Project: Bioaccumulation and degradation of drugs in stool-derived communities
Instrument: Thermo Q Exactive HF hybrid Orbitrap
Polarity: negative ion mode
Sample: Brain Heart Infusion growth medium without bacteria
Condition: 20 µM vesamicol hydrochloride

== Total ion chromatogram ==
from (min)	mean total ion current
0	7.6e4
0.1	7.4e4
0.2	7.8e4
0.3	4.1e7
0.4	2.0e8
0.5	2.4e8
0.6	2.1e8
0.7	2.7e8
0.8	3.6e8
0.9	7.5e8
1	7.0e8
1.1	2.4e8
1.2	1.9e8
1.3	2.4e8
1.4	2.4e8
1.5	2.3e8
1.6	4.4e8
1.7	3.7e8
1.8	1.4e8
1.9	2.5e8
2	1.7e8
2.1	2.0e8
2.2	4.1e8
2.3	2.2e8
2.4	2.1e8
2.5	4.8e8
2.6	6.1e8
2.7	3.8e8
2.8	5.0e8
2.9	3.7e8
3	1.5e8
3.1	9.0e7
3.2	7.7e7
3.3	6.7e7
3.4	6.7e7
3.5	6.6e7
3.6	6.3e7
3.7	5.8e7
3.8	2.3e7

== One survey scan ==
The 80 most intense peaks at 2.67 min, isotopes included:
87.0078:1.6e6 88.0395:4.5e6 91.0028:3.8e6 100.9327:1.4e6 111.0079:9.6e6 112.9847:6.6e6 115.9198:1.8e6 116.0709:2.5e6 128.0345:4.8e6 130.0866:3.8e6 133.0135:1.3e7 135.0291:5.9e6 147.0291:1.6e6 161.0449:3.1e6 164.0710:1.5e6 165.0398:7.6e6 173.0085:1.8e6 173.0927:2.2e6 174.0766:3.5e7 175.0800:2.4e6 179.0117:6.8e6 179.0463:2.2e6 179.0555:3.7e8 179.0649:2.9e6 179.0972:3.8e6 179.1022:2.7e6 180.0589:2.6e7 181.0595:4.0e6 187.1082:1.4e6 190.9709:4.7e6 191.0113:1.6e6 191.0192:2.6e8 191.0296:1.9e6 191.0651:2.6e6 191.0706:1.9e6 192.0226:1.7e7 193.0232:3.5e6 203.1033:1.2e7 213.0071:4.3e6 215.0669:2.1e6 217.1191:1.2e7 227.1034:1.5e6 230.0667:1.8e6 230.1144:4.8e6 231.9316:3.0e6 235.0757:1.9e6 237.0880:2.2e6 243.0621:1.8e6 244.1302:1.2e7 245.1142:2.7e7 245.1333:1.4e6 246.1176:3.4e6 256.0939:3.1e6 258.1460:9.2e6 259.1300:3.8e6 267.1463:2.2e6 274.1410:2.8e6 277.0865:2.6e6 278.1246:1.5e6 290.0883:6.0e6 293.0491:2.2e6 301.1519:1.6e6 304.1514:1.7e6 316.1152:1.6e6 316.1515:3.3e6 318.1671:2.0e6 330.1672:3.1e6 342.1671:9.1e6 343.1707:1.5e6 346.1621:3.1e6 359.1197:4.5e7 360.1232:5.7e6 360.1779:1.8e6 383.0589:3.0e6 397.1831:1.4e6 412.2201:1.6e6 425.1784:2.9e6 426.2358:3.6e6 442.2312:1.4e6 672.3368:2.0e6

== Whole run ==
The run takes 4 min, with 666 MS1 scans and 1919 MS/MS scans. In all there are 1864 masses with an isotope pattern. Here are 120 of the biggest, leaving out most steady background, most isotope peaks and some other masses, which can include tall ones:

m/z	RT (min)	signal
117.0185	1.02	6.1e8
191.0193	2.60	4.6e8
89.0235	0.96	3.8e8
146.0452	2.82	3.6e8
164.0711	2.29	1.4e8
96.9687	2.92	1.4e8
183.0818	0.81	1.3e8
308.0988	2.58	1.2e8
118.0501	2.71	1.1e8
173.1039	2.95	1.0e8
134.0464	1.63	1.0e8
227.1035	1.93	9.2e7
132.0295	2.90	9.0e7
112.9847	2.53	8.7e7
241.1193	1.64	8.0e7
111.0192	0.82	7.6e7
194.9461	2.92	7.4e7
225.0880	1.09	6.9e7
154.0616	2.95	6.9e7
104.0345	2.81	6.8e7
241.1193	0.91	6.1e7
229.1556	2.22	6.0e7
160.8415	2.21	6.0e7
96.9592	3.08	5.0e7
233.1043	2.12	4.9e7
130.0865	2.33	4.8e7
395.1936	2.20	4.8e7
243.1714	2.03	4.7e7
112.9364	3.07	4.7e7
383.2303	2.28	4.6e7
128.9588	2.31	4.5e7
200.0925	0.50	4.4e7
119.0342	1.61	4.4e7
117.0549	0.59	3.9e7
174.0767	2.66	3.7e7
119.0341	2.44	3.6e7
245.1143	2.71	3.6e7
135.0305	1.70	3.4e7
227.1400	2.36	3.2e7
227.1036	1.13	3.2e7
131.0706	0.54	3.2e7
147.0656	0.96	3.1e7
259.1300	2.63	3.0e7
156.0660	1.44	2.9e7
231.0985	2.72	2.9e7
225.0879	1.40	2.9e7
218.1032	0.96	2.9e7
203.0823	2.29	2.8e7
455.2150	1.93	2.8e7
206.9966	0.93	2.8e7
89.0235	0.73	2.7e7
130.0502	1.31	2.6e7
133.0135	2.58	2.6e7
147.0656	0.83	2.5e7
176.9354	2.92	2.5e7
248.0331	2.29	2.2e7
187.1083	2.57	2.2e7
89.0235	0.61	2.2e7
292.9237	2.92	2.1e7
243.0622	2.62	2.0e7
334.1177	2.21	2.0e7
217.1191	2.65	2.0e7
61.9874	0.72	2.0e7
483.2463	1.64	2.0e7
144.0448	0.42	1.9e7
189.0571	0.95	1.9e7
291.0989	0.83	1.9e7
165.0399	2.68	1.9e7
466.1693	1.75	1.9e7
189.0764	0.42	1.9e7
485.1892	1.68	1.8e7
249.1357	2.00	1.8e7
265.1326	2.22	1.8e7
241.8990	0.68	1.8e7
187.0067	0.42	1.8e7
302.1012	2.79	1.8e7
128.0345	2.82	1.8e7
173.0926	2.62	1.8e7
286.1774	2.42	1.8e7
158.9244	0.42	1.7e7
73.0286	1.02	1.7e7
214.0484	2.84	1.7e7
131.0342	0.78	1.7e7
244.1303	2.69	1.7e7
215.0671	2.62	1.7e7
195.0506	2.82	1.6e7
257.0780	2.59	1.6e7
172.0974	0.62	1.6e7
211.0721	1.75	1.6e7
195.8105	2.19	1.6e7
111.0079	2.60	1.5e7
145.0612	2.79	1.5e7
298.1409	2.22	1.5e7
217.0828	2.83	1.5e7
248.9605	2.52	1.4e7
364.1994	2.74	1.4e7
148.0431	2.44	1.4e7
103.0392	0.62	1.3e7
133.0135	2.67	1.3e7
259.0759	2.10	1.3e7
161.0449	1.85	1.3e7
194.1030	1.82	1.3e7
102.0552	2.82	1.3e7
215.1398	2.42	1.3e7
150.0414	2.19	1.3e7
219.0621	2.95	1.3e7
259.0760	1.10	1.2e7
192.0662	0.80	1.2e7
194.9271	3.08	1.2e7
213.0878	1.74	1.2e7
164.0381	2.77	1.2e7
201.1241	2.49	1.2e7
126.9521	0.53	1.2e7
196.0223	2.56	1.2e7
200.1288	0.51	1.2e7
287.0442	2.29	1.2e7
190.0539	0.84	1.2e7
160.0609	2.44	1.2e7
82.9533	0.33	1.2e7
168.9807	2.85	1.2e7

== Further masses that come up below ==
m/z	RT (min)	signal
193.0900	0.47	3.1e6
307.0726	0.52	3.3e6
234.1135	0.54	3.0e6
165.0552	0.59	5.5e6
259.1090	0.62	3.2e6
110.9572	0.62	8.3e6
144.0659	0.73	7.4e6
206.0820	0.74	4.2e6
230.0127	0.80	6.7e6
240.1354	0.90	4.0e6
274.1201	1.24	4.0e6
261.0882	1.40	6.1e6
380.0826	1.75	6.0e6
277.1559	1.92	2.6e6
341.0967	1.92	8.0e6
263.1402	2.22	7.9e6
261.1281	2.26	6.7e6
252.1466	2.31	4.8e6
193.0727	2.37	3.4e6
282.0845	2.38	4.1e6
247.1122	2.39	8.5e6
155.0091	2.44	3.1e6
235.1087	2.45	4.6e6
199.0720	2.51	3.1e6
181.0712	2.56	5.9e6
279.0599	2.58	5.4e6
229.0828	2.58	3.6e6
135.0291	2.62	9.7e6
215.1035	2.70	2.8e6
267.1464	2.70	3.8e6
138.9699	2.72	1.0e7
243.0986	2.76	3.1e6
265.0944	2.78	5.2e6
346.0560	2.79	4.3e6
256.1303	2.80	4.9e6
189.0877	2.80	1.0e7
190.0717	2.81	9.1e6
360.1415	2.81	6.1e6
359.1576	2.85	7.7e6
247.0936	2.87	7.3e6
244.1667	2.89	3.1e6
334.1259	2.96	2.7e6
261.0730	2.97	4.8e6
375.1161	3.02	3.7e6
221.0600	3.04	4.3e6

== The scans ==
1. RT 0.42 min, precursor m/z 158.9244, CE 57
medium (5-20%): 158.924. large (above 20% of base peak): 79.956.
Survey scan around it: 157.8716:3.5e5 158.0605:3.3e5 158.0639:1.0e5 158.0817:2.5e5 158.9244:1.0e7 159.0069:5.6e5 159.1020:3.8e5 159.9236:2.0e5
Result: Likely (sulfodisulfanyl)methane, CSSS(=O)(=O)O (CH4O3S3, [M-H]-).
Structure candidates for CH4O3S3 [M-H]-, most likely first:
  (sulfodisulfanyl)methane, CSSS(=O)(=O)O (0.74)
  none of these (0.26)

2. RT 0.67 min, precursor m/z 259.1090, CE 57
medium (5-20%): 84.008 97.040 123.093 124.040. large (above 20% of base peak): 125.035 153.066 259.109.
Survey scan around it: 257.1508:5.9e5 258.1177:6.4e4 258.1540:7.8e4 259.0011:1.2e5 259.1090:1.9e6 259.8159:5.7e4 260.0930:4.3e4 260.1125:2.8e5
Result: C14H16N2O3, seen as [M-H]-. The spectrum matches cyclo(tyrosyl-prolyl), OC1=NC(Cc2ccc(O)cc2)C(=O)N2CCCC12 (MSI level 2). Belongs to Organic acids and derivatives > Carboxylic acids and derivatives.
Assigned peaks:
  m/z 84.008 C3H2NO2-
  m/z 97.040 C4H5N2O-
  m/z 124.040 C6H6NO2-
  m/z 125.035 C5H5N2O2-
  m/z 153.066 C7H9N2O2- (*C1N=C(O)C2CCCN2C1=O)
  m/z 259.109 C14H15N2O3- precursor

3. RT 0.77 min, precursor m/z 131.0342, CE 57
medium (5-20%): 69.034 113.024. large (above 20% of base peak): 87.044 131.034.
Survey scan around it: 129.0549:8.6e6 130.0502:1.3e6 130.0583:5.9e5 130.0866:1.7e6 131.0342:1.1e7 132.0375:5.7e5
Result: Tentatively Glutaric acid, O=C(O)CCCC(=O)O (C5H8O4, [M-H]-).
Assigned peaks:
  m/z 69.034 C4H5O- loss of CH2O3
  m/z 87.044 C4H7O2- loss of CO2
  m/z 113.024 C5H5O3- loss of H2O
  m/z 131.034 C5H7O4- precursor
Structure candidates for C5H8O4 [M-H]-, most likely first:
  Glutaric acid, O=C(O)CCCC(=O)O (0.65)
  Methylsuccinic acid, CC(CC(=O)O)C(=O)O (0.04)
  2-hydroxy-2-methyl-3-oxobutanoic acid, CC(=O)C(C)(O)C(=O)O (0.03)
  none of these (0.28)

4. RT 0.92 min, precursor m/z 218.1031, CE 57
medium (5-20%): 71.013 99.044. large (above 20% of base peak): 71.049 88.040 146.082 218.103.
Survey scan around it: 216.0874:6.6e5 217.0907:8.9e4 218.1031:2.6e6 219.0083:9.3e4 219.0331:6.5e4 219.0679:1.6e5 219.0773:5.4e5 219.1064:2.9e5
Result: Putatively pantothenic acid (C9H17NO5, [M-H]-): CC(C)(CO)C(O)C(=O)NCCC(=O)O. Compound class: Organooxygen compounds.
Assigned peaks:
  m/z 71.013 C3H3O2-
  m/z 71.049 C4H7O- (*C(C)(C)CO)
  m/z 88.040 C3H6NO2-
  m/z 99.044 C5H7O2-
  m/z 146.082 C6H12NO3- (*NC(=O)C(O)C(C)(C)CO)
  m/z 218.103 C9H16NO5- precursor

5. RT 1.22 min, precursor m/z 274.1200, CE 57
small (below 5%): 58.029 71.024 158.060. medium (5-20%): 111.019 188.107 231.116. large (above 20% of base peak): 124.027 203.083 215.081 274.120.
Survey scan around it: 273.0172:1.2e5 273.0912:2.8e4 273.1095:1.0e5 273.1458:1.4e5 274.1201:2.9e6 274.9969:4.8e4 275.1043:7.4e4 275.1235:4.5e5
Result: [M-H]- of C14H17N3O3; probably Cyclo(S-Phe-S-Gln), NC(=O)CCC1NC(=O)C(Cc2ccccc2)NC1=O or a near isomer. Class: Carboxylic acids and derivatives.
Assigned peaks:
  m/z 58.029 C2H4NO-
  m/z 71.024 C2H3N2O-
  m/z 111.019 C4H3N2O2-
  m/z 158.060 C10H8NO-
  m/z 188.107 C12H14NO- loss of C2H2N2O2
  m/z 203.083 C11H11N2O2- loss of C3H5NO
  m/z 215.081 C12H11N2O2- loss of C2H5NO
  m/z 274.120 C14H16N3O3- precursor

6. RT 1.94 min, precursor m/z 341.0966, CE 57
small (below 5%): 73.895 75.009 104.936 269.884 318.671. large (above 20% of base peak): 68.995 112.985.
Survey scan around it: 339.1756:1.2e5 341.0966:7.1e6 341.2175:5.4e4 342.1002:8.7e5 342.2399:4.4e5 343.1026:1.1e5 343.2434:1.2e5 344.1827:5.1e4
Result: Tentatively Pyroglutamylvaline, CC(C)C(NC(=O)C1CCC(=O)N1)C(=O)O or a related isomer (C10H16N2O4, [M+CF3COO]-). Class: Carboxylic acids and derivatives. Another ion of the same compound would help confirm this.
Assigned peaks:
  m/z 68.995 CF3-
  m/z 75.009 C2H3O3-
  m/z 112.985 C2F3O2-

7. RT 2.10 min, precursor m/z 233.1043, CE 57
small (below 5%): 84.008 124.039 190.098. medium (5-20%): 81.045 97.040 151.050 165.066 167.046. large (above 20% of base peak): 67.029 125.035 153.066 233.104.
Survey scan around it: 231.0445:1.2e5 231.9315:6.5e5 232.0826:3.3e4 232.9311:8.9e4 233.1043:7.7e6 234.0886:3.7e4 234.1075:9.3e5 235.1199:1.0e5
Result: Formula C11H14N4O2, ion [M-H]-. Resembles Cyclo(his-pro) (O=C1NC(Cc2cnc[nH]2)C(=O)N2CCCC12) but not peak for peak; possibly an isomer. Belongs to Organic acids and derivatives / Carboxylic acids and derivatives.
Assigned peaks:
  m/z 67.029 C3H3N2-
  m/z 81.045 C4H5N2-
  m/z 84.008 C3H2NO2-
  m/z 97.040 C4H5N2O-
  m/z 124.039 C6H6NO2-
  m/z 125.035 C5H5N2O2-
  m/z 151.050 C7H7N2O2- loss of C4H6N2
  m/z 153.066 C7H9N2O2- loss of C4H4N2
  m/z 165.066 C8H9N2O2- loss of C3H4N2
  m/z 190.098 C10H12N3O- loss of HNCO
  m/z 233.104 C11H13N4O2- precursor

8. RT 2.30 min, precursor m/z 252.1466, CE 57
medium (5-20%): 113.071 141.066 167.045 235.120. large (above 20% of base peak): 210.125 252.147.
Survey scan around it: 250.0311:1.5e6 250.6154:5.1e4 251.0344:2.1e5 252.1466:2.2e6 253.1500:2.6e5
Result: Tentatively Verpacamide A, NC(N)=NCCCC1NC(=O)C2CCCN2C1=O or a related isomer (C11H19N5O2, [M-H]-). Class: Carboxylic acids and derivatives.
Assigned peaks:
  m/z 113.071 C5H9N2O-
  m/z 141.066 C6H9N2O2-
  m/z 210.125 C10H16N3O2- loss of CH2N2
  m/z 235.120 C11H15N4O2- loss of NH3
  m/z 252.147 C11H18N5O2- precursor

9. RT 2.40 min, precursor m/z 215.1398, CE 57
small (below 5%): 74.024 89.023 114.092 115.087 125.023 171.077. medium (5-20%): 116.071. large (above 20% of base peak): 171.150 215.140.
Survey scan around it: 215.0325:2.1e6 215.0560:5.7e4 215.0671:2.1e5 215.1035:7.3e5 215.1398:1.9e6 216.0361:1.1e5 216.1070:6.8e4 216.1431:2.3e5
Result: Tentatively Valylvaline, CC(C)C(N)C(=O)NC(C(=O)O)C(C)C or a related isomer (C10H20N2O3, [M-H]-). Class: Carboxylic acids and derivatives. The spectrum may be mixed.
Assigned peaks:
  m/z 74.024 C2H4NO2-
  m/z 89.023 C3H5O3-
  m/z 114.092 C6H12NO-
  m/z 115.087 C5H11N2O-
  m/z 116.071 C5H10NO2- loss of C5H9NO
  m/z 171.077 C7H11N2O3- loss of C3H8
  m/z 171.150 C9H19N2O- loss of CO2
  m/z 215.140 C10H19N2O3- precursor

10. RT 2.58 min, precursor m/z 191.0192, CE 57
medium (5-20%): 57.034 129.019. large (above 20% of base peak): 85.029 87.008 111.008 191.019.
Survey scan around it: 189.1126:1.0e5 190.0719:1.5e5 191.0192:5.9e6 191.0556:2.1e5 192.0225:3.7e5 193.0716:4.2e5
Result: Citric acid, C6H8O7, [M-H]-, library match (level 2). SMILES OC(CC(=O)O)(CC(=O)O)C(=O)O Regioisomers cannot be ruled out by MS2. Class: Organic acids and derivatives > Carboxylic acids and derivatives.
Assigned peaks:
  m/z 57.034 C3H5O-
  m/z 85.029 C4H5O2-
  m/z 87.008 C3H3O3-
  m/z 111.008 C5H3O3- loss of CH4O4
  m/z 129.019 C5H5O4- loss of CH2O3
  m/z 191.019 C6H7O7- precursor

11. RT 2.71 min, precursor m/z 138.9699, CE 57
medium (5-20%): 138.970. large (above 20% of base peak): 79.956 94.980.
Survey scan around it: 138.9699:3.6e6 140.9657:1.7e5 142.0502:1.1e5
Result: Likely Sulfoacetic acid, O=C(O)CS(=O)(=O)O (C2H4O5S, [M-H]-). Class: Organic sulfonic acids and derivatives.
Assigned peaks:
  m/z 94.980 CH3O3S- loss of CO2
  m/z 138.970 C2H3O5S- precursor
Structure candidates for C2H4O5S [M-H]-, most likely first:
  Sulfoacetic acid, O=C(O)CS(=O)(=O)O (0.80)
  none of these (0.20)

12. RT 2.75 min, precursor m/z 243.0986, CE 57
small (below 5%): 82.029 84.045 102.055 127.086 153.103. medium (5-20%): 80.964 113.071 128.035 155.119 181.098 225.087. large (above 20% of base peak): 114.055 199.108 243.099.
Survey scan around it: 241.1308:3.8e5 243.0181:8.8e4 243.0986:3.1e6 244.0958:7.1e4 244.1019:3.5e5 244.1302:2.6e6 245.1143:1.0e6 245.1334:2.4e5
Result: Tentatively Prolylglutamic acid, O=C(O)CCC(NC(=O)C1CCCN1)C(=O)O or a related isomer (C10H16N2O5, [M-H]-). Class: Carboxylic acids and derivatives.
Assigned peaks:
  m/z 82.029 C4H4NO-
  m/z 84.045 C4H6NO-
  m/z 102.055 C4H8NO2-
  m/z 113.071 C5H9N2O-
  m/z 114.055 C5H8NO2-
  m/z 127.086 C6H11N2O-
  m/z 128.035 C5H6NO3-
  m/z 153.103 C8H13N2O- loss of C2H2O4
  m/z 155.119 C8H15N2O- loss of C2O4
  m/z 181.098 C9H13N2O2- loss of CH2O3
  m/z 199.108 C9H15N2O3- loss of CO2
  m/z 225.087 C10H13N2O4- loss of H2O
  m/z 243.099 C10H15N2O5- precursor

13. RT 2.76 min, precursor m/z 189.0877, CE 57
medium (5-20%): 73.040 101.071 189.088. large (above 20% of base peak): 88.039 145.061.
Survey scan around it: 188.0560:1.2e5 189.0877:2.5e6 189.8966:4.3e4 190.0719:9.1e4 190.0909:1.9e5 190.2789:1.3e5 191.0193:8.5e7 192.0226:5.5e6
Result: Tentatively H-thr-ala-oh, CC(NC(=O)C(N)C(C)O)C(=O)O or a related isomer (C7H14N2O4, [M-H]-). Class: Carboxylic acids and derivatives.
Assigned peaks:
  m/z 73.040 C2H5N2O-
  m/z 88.039 C3H6NO2-
  m/z 101.071 C4H9N2O- loss of C3H4O3
  m/z 145.061 C5H9N2O3- loss of C2H4O
  m/z 189.088 C7H13N2O4- precursor

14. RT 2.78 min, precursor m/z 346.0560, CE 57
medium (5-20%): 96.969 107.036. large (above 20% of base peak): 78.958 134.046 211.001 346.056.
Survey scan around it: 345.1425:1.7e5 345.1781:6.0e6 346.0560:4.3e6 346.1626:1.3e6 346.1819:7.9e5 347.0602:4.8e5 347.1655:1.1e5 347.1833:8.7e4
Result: [M-H]- of 3'-AMP (C10H14N5O7P); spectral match. Nc1ncnc2c1ncn2C1OC(CO)C(OP(=O)(O)O)C1O The isomer adenosine 5'-monophosphate (Nc1ncnc2c1ncn2C1OC(COP(=O)(O)O)C(O)C1O) fits about as well.
Assigned peaks:
  m/z 78.958 O3P-
  m/z 96.969 H2O4P-
  m/z 346.056 C10H13N5O7P- precursor

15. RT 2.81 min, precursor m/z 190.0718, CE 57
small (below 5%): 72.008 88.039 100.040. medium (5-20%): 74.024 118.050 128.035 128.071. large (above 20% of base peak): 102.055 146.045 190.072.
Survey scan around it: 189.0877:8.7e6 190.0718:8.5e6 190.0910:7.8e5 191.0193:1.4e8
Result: Tentatively N-lactoylthreonine, CC(O)C(=O)NC(C(=O)O)C(C)O (C7H13NO5, [M-H]-). Class: Carboxylic acids and derivatives.
Assigned peaks:
  m/z 74.024 C2H4NO2-
  m/z 100.040 C4H6NO2- loss of C3H6O3
  m/z 102.055 C4H8NO2- loss of C3H4O3
  m/z 118.050 C4H8NO3- loss of C3H4O2
  m/z 128.035 C5H6NO3- loss of C2H6O2
  m/z 128.071 C6H10NO2- loss of CH2O3
  m/z 146.045 C5H8NO4- loss of C2H4O
  m/z 190.072 C7H12NO5- precursor
Structure candidates for C7H13NO5 [M-H]-, most likely first:
  N-lactoylthreonine, CC(O)C(=O)NC(C(=O)O)C(C)O (0.65)
  none of these (0.35)

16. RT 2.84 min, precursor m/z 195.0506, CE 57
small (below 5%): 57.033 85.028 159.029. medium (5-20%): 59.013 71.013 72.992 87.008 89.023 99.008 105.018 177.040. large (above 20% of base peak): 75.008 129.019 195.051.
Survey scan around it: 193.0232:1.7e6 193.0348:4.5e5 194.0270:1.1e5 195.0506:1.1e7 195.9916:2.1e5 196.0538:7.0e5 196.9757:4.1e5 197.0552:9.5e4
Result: Tentative: Gluconic acid (C6H12O7, [M-H]-), O=C(O)C(O)C(O)C(O)C(O)CO, or a close isomer.
Assigned peaks:
  m/z 57.033 C3H5O-
  m/z 59.013 C2H3O2-
  m/z 71.013 C3H3O2-
  m/z 72.992 C2HO3-
  m/z 75.008 C2H3O3-
  m/z 85.028 C4H5O2-
  m/z 87.008 C3H3O3-
  m/z 89.023 C3H5O3-
  m/z 99.008 C4H3O3-
  m/z 129.019 C5H5O4-
  m/z 159.029 C6H7O5- loss of 2 H2O
  m/z 177.040 C6H9O6- loss of H2O
  m/z 195.051 C6H11O7- precursor

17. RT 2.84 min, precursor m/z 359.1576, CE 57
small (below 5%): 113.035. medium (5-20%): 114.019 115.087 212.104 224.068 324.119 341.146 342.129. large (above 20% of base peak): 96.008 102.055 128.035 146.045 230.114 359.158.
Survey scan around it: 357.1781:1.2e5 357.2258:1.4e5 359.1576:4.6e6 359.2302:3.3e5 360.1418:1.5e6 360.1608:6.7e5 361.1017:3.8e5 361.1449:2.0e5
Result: Tentatively Val-Asn-Glu, CC(C)C(N)C(=O)NC(CC(N)=O)C(=O)NC(CCC(=O)O)C(=O)O or a related isomer (C14H24N4O7, [M-H]-). Class: Polypeptides.
Assigned peaks:
  m/z 96.008 C4H2NO2-
  m/z 102.055 C4H8NO2-
  m/z 113.035 C4H5N2O2-
  m/z 114.019 C4H4NO3-
  m/z 115.087 C5H11N2O-
  m/z 128.035 C5H6NO3-
  m/z 146.045 C5H8NO4-
  m/z 324.119 C14H18N3O6- loss of H2O + NH3
  m/z 341.146 C14H21N4O6- loss of H2O
  m/z 342.129 C14H20N3O7- loss of NH3
  m/z 359.158 C14H23N4O7- precursor

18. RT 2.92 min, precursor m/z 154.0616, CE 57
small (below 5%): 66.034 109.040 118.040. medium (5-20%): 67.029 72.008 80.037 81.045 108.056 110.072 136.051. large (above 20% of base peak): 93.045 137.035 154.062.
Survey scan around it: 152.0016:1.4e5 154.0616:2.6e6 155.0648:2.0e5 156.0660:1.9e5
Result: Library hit: histidine; C6H9N3O2; [M-H]-; c1nc[nH]c1CC(N)C(=O)O. Isomers are not excluded. Compound class: Organic acids and derivatives / Carboxylic acids and derivatives.
Assigned peaks:
  m/z 66.034 C4H4N- loss of C2H4N2O2
  m/z 67.029 C3H3N2- loss of C3H5NO2
  m/z 72.008 C2H2NO2- loss of C4H6N2
  m/z 81.045 C4H5N2- (*Cc1cnc[nH]1)
  m/z 93.045 C5H5N2- loss of CH3NO2
  m/z 108.056 C5H6N3- loss of CH2O2
  m/z 109.040 C5H5N2O- loss of CH3NO
  m/z 110.072 C5H8N3- loss of CO2
  m/z 118.040 C6H4N3- loss of 2 H2O
  m/z 136.051 C6H6N3O- loss of H2O
  m/z 137.035 C6H5N2O2- loss of NH3
  m/z 154.062 C6H8N3O2- precursor

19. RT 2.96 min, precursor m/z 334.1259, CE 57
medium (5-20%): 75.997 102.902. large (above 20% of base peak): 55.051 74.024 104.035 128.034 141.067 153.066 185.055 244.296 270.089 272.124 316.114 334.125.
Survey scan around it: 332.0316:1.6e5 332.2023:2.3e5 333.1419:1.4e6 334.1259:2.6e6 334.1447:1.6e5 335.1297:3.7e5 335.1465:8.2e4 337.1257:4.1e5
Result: Tentatively Thr-Glu-Ser, CC(O)C(N)C(=O)NC(CCC(=O)O)C(=O)NC(CO)C(=O)O or a related isomer (C12H21N3O8, [M-H]-). Class: Polypeptides.
Assigned peaks:
  m/z 74.024 C2H4NO2-
  m/z 104.035 C3H6NO3-
  m/z 128.034 C5H6NO3-
  m/z 141.067 C6H9N2O2-
  m/z 153.066 C7H9N2O2-
  m/z 185.055 C7H9N2O4-
  m/z 272.124 C11H18N3O5- loss of CH2O3
  m/z 316.114 C12H18N3O7- loss of H2O
  m/z 334.125 C12H20N3O8- precursor

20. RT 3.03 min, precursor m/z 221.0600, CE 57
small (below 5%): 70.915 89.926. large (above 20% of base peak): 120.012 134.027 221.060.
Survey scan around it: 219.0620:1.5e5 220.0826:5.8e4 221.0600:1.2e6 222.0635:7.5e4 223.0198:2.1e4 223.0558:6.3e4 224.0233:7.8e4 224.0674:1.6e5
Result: Tentatively Cystathionine, NC(CCSCC(N)C(=O)O)C(=O)O (C7H14N2O4S, [M-H]-). Class: Carboxylic acids and derivatives.
Assigned peaks:
  m/z 120.012 C3H6NO2S-
  m/z 134.027 C4H8NO2S- loss of C3H5NO2
  m/z 221.060 C7H13N2O4S- precursor
Structure candidates for C7H14N2O4S [M-H]-, most likely first:
  Cystathionine, NC(CCSCC(N)C(=O)O)C(=O)O (0.60)
  CC(SCC(N)C(=O)O)C(N)C(=O)O (0.04)
  none of these (0.36)

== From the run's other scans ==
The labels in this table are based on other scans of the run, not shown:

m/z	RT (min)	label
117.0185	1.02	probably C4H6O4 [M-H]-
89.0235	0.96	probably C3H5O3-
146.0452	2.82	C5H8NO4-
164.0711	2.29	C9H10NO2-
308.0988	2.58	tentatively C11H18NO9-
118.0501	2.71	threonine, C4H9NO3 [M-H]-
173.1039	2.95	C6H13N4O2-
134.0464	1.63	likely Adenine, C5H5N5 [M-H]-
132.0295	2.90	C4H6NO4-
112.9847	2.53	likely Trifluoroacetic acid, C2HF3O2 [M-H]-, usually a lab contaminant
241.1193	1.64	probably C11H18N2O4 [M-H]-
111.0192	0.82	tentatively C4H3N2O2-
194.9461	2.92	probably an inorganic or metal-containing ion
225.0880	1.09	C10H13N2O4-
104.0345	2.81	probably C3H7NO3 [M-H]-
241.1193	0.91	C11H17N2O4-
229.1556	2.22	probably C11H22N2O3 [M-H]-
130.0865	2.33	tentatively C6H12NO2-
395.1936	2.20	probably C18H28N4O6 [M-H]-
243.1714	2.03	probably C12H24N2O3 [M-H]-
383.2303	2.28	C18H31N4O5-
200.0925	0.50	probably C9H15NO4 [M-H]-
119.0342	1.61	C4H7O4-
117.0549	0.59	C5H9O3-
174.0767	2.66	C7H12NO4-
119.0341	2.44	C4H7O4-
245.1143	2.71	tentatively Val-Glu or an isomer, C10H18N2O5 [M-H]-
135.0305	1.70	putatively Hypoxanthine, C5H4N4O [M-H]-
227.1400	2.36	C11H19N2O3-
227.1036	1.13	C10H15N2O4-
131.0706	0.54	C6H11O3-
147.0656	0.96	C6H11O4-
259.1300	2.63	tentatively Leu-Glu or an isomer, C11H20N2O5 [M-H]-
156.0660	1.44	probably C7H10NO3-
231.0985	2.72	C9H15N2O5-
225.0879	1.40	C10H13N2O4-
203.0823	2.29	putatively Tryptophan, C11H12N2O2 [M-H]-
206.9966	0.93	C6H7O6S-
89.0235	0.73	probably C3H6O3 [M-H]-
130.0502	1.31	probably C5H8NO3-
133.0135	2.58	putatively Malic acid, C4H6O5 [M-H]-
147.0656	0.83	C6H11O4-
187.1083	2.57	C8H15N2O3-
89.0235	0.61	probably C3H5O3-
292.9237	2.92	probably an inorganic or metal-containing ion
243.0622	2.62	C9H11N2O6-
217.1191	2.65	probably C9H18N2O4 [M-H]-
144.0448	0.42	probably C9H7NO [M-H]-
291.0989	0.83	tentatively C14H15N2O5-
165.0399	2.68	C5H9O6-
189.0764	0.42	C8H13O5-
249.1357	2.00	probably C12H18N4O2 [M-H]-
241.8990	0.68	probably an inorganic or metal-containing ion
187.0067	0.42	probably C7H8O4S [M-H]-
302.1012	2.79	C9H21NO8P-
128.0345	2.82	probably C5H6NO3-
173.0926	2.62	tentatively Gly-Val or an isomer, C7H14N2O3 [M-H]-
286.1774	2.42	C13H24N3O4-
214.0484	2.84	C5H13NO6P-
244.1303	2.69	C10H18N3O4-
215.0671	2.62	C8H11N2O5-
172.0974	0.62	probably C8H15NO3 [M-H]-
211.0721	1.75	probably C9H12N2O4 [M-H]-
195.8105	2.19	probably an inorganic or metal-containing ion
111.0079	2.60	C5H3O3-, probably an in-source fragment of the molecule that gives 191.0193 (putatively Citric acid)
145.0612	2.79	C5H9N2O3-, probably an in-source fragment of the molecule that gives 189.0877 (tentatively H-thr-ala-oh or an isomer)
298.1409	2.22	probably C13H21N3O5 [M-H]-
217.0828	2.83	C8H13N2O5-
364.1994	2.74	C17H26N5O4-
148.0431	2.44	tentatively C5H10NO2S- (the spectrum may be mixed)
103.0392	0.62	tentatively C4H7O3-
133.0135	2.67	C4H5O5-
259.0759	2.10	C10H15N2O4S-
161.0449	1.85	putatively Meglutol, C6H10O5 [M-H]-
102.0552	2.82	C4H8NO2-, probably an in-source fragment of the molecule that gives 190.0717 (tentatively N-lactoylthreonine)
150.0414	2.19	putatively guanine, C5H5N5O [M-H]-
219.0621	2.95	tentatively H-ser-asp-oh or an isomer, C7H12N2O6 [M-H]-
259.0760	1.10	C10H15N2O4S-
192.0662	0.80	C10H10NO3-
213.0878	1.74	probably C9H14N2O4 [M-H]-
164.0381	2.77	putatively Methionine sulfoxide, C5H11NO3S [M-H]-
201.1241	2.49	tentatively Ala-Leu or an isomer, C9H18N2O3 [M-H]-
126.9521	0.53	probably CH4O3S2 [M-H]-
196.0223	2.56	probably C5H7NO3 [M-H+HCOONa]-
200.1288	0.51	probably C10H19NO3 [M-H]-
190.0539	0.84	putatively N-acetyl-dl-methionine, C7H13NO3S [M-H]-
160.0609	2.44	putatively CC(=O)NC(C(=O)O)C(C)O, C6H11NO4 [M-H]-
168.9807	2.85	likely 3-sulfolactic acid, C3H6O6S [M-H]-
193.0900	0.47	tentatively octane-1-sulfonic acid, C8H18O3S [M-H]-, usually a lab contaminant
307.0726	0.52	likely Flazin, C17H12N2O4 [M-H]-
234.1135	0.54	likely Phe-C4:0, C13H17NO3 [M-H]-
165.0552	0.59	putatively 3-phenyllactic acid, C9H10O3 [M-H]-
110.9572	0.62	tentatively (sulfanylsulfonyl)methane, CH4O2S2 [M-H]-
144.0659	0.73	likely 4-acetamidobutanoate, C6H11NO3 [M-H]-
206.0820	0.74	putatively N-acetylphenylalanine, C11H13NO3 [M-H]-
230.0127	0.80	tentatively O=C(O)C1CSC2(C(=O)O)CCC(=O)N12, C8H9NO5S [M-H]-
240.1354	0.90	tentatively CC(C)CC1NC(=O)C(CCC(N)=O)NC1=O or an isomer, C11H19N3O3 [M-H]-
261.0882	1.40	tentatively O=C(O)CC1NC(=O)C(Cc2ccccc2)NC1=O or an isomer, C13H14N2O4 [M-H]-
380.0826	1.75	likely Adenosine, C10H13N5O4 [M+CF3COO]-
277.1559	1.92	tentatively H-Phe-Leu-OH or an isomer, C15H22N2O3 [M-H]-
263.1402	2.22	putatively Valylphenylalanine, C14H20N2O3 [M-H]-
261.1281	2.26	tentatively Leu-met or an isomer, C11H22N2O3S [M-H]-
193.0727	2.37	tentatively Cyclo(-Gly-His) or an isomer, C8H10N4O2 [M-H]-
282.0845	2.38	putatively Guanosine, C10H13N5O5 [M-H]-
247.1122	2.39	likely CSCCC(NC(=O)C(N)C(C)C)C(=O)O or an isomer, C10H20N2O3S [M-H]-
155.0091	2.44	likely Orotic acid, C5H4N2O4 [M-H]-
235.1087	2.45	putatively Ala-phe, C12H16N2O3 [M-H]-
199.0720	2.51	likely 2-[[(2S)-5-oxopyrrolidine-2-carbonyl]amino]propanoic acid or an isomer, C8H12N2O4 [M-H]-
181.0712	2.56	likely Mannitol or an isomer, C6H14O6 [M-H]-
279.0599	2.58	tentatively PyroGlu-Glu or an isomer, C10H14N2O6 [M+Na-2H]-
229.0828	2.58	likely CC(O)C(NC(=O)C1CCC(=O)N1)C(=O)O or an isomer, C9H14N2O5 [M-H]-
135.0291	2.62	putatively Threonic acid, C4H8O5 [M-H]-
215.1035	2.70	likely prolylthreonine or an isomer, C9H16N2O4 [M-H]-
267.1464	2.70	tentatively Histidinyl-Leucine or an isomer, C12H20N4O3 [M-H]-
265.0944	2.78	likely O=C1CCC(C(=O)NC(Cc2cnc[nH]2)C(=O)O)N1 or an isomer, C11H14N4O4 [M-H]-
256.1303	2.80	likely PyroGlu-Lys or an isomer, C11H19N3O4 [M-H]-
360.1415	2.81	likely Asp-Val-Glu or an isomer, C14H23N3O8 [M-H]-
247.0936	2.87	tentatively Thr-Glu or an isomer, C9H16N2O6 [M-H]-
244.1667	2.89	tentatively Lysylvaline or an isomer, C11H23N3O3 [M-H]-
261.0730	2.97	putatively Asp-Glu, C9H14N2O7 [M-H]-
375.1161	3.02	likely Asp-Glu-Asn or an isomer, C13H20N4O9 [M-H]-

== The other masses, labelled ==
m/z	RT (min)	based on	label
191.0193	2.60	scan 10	putatively Citric acid, C6H8O7 [M-H]-
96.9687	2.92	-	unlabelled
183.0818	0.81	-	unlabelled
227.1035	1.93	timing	probably [M-H]- of the molecule that gives 341.0967 (tentatively Pyroglutamylvaline or an isomer)
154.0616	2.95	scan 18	putatively histidine, C6H9N3O2 [M-H]-
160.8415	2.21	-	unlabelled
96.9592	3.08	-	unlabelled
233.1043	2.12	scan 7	tentatively Cyclo(his-pro) or an isomer, C11H14N4O2 [M-H]-
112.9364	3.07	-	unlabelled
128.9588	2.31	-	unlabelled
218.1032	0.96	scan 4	putatively pantothenic acid, C9H17NO5 [M-H]-
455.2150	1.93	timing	probably [2M-H]- of the molecule that gives 341.0967 (tentatively Pyroglutamylvaline or an isomer)
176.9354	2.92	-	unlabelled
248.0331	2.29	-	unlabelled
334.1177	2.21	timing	probably [M+Cl]- of the molecule that gives 298.1409 (C13H21N3O5)
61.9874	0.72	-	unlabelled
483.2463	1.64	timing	probably [2M-H]- of the molecule that gives 241.1193 (C11H18N2O4)
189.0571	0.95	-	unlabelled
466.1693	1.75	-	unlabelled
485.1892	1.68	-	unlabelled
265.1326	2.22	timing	probably [M+Cl]- of the molecule that gives 229.1556 (C11H22N2O3)
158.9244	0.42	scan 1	likely (sulfodisulfanyl)methane, CH4O3S3 [M-H]-
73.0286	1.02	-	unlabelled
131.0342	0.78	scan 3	tentatively Glutaric acid, C5H8O4 [M-H]-
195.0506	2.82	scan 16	tentatively Gluconic acid or an isomer, C6H12O7 [M-H]-
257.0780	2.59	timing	probably [M-H]- of the molecule that gives 279.0599 (tentatively PyroGlu-Glu or an isomer)
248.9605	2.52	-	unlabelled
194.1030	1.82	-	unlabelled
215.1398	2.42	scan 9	tentatively Valylvaline or an isomer, C10H20N2O3 [M-H]- (the spectrum may be mixed)
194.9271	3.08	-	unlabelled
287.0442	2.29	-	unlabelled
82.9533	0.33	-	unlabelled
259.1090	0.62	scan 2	putatively cyclo(tyrosyl-prolyl), C14H16N2O3 [M-H]-
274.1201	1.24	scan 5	likely Cyclo(S-Phe-S-Gln) or an isomer, C14H17N3O3 [M-H]-
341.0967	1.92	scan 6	tentatively Pyroglutamylvaline or an isomer, C10H16N2O4 [M+CF3COO]-
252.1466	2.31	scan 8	tentatively Verpacamide A or an isomer, C11H19N5O2 [M-H]-
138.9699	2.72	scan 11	likely Sulfoacetic acid, C2H4O5S [M-H]-
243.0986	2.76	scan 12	tentatively Prolylglutamic acid or an isomer, C10H16N2O5 [M-H]-
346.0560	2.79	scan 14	putatively 3'-AMP or an isomer, C10H14N5O7P [M-H]-
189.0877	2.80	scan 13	tentatively H-thr-ala-oh or an isomer, C7H14N2O4 [M-H]-
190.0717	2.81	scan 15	tentatively N-lactoylthreonine, C7H13NO5 [M-H]-
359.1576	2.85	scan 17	tentatively Val-Asn-Glu or an isomer, C14H24N4O7 [M-H]-
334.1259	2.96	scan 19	tentatively Thr-Glu-Ser or an isomer, C12H21N3O8 [M-H]-
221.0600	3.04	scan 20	tentatively Cystathionine, C7H14N2O4S [M-H]-

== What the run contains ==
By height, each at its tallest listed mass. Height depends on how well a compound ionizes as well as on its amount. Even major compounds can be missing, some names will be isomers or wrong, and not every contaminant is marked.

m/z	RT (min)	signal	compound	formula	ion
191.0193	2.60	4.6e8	putatively Citric acid	C6H8O7	[M-H]-
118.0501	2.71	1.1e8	threonine	C4H9NO3	[M-H]-
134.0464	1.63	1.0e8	likely Adenine	C5H5N5	[M-H]-
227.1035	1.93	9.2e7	tentatively Pyroglutamylvaline or an isomer	C10H16N2O4	probably [M-H]-
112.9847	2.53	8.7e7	likely Trifluoroacetic acid, usually a lab contaminant	C2HF3O2	[M-H]-
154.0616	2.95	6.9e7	putatively histidine	C6H9N3O2	[M-H]-
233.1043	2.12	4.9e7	tentatively Cyclo(his-pro) or an isomer	C11H14N4O2	[M-H]-
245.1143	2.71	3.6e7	tentatively Val-Glu or an isomer	C10H18N2O5	[M-H]-
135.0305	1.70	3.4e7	putatively Hypoxanthine	C5H4N4O	[M-H]-
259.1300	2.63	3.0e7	tentatively Leu-Glu or an isomer	C11H20N2O5	[M-H]-
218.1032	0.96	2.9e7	putatively pantothenic acid	C9H17NO5	[M-H]-
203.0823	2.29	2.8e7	putatively Tryptophan	C11H12N2O2	[M-H]-
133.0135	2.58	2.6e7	putatively Malic acid	C4H6O5	[M-H]-
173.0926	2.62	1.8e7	tentatively Gly-Val or an isomer	C7H14N2O3	[M-H]-
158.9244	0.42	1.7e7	likely (sulfodisulfanyl)methane	CH4O3S3	[M-H]-
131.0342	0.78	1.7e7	tentatively Glutaric acid	C5H8O4	[M-H]-
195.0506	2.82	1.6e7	tentatively Gluconic acid or an isomer	C6H12O7	[M-H]-
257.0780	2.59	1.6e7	tentatively PyroGlu-Glu or an isomer	C10H14N2O6	probably [M-H]-
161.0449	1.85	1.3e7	putatively Meglutol	C6H10O5	[M-H]-
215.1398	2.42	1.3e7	tentatively Valylvaline or an isomer (the spectrum may be mixed)	C10H20N2O3	[M-H]-
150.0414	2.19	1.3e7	putatively guanine	C5H5N5O	[M-H]-
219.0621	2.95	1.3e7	tentatively H-ser-asp-oh or an isomer	C7H12N2O6	[M-H]-
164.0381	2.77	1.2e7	putatively Methionine sulfoxide	C5H11NO3S	[M-H]-
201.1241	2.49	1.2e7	tentatively Ala-Leu or an isomer	C9H18N2O3	[M-H]-
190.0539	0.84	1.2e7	putatively N-acetyl-dl-methionine	C7H13NO3S	[M-H]-
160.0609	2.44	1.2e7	putatively CC(=O)NC(C(=O)O)C(C)O	C6H11NO4	[M-H]-
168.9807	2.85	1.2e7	likely 3-sulfolactic acid	C3H6O6S	[M-H]-
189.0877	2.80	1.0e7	tentatively H-thr-ala-oh or an isomer	C7H14N2O4	[M-H]-
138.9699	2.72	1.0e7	likely Sulfoacetic acid	C2H4O5S	[M-H]-
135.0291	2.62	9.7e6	putatively Threonic acid	C4H8O5	[M-H]-
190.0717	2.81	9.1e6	tentatively N-lactoylthreonine	C7H13NO5	[M-H]-
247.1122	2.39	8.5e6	likely CSCCC(NC(=O)C(N)C(C)C)C(=O)O or an isomer	C10H20N2O3S	[M-H]-
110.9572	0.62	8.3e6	tentatively (sulfanylsulfonyl)methane	CH4O2S2	[M-H]-
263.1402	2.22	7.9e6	putatively Valylphenylalanine	C14H20N2O3	[M-H]-
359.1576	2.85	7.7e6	tentatively Val-Asn-Glu or an isomer	C14H24N4O7	[M-H]-
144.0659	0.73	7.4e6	likely 4-acetamidobutanoate	C6H11NO3	[M-H]-
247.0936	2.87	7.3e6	tentatively Thr-Glu or an isomer	C9H16N2O6	[M-H]-
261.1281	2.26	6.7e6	tentatively Leu-met or an isomer	C11H22N2O3S	[M-H]-
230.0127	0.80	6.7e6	tentatively O=C(O)C1CSC2(C(=O)O)CCC(=O)N12	C8H9NO5S	[M-H]-
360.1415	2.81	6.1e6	likely Asp-Val-Glu or an isomer	C14H23N3O8	[M-H]-
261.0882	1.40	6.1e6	tentatively O=C(O)CC1NC(=O)C(Cc2ccccc2)NC1=O or an isomer	C13H14N2O4	[M-H]-
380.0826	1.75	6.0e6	likely Adenosine	C10H13N5O4	[M+CF3COO]-
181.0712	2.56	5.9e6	likely Mannitol or an isomer	C6H14O6	[M-H]-
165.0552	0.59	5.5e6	putatively 3-phenyllactic acid	C9H10O3	[M-H]-
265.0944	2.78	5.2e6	likely O=C1CCC(C(=O)NC(Cc2cnc[nH]2)C(=O)O)N1 or an isomer	C11H14N4O4	[M-H]-
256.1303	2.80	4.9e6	likely PyroGlu-Lys or an isomer	C11H19N3O4	[M-H]-
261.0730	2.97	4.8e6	putatively Asp-Glu	C9H14N2O7	[M-H]-
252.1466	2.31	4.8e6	tentatively Verpacamide A or an isomer	C11H19N5O2	[M-H]-
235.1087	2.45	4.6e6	putatively Ala-phe	C12H16N2O3	[M-H]-
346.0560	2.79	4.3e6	putatively 3'-AMP or an isomer	C10H14N5O7P	[M-H]-
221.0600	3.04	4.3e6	tentatively Cystathionine	C7H14N2O4S	[M-H]-
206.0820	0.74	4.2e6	putatively N-acetylphenylalanine	C11H13NO3	[M-H]-
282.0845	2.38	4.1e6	putatively Guanosine	C10H13N5O5	[M-H]-
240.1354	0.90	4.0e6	tentatively CC(C)CC1NC(=O)C(CCC(N)=O)NC1=O or an isomer	C11H19N3O3	[M-H]-
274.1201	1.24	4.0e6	likely Cyclo(S-Phe-S-Gln) or an isomer	C14H17N3O3	[M-H]-
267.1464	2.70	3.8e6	tentatively Histidinyl-Leucine or an isomer	C12H20N4O3	[M-H]-
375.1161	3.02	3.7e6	likely Asp-Glu-Asn or an isomer	C13H20N4O9	[M-H]-
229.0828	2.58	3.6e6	likely CC(O)C(NC(=O)C1CCC(=O)N1)C(=O)O or an isomer	C9H14N2O5	[M-H]-
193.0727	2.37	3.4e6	tentatively Cyclo(-Gly-His) or an isomer	C8H10N4O2	[M-H]-
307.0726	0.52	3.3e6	likely Flazin	C17H12N2O4	[M-H]-
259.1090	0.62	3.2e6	putatively cyclo(tyrosyl-prolyl)	C14H16N2O3	[M-H]-
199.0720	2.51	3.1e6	likely 2-[[(2S)-5-oxopyrrolidine-2-carbonyl]amino]propanoic acid or an isomer	C8H12N2O4	[M-H]-
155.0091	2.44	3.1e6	likely Orotic acid	C5H4N2O4	[M-H]-
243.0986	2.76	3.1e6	tentatively Prolylglutamic acid or an isomer	C10H16N2O5	[M-H]-
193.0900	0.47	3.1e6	tentatively octane-1-sulfonic acid, usually a lab contaminant	C8H18O3S	[M-H]-
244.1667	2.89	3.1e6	tentatively Lysylvaline or an isomer	C11H23N3O3	[M-H]-
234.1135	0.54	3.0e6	likely Phe-C4:0	C13H17NO3	[M-H]-
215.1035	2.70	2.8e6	likely prolylthreonine or an isomer	C9H16N2O4	[M-H]-
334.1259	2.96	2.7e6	tentatively Thr-Glu-Ser or an isomer	C12H21N3O8	[M-H]-
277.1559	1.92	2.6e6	tentatively H-Phe-Leu-OH or an isomer	C15H22N2O3	[M-H]-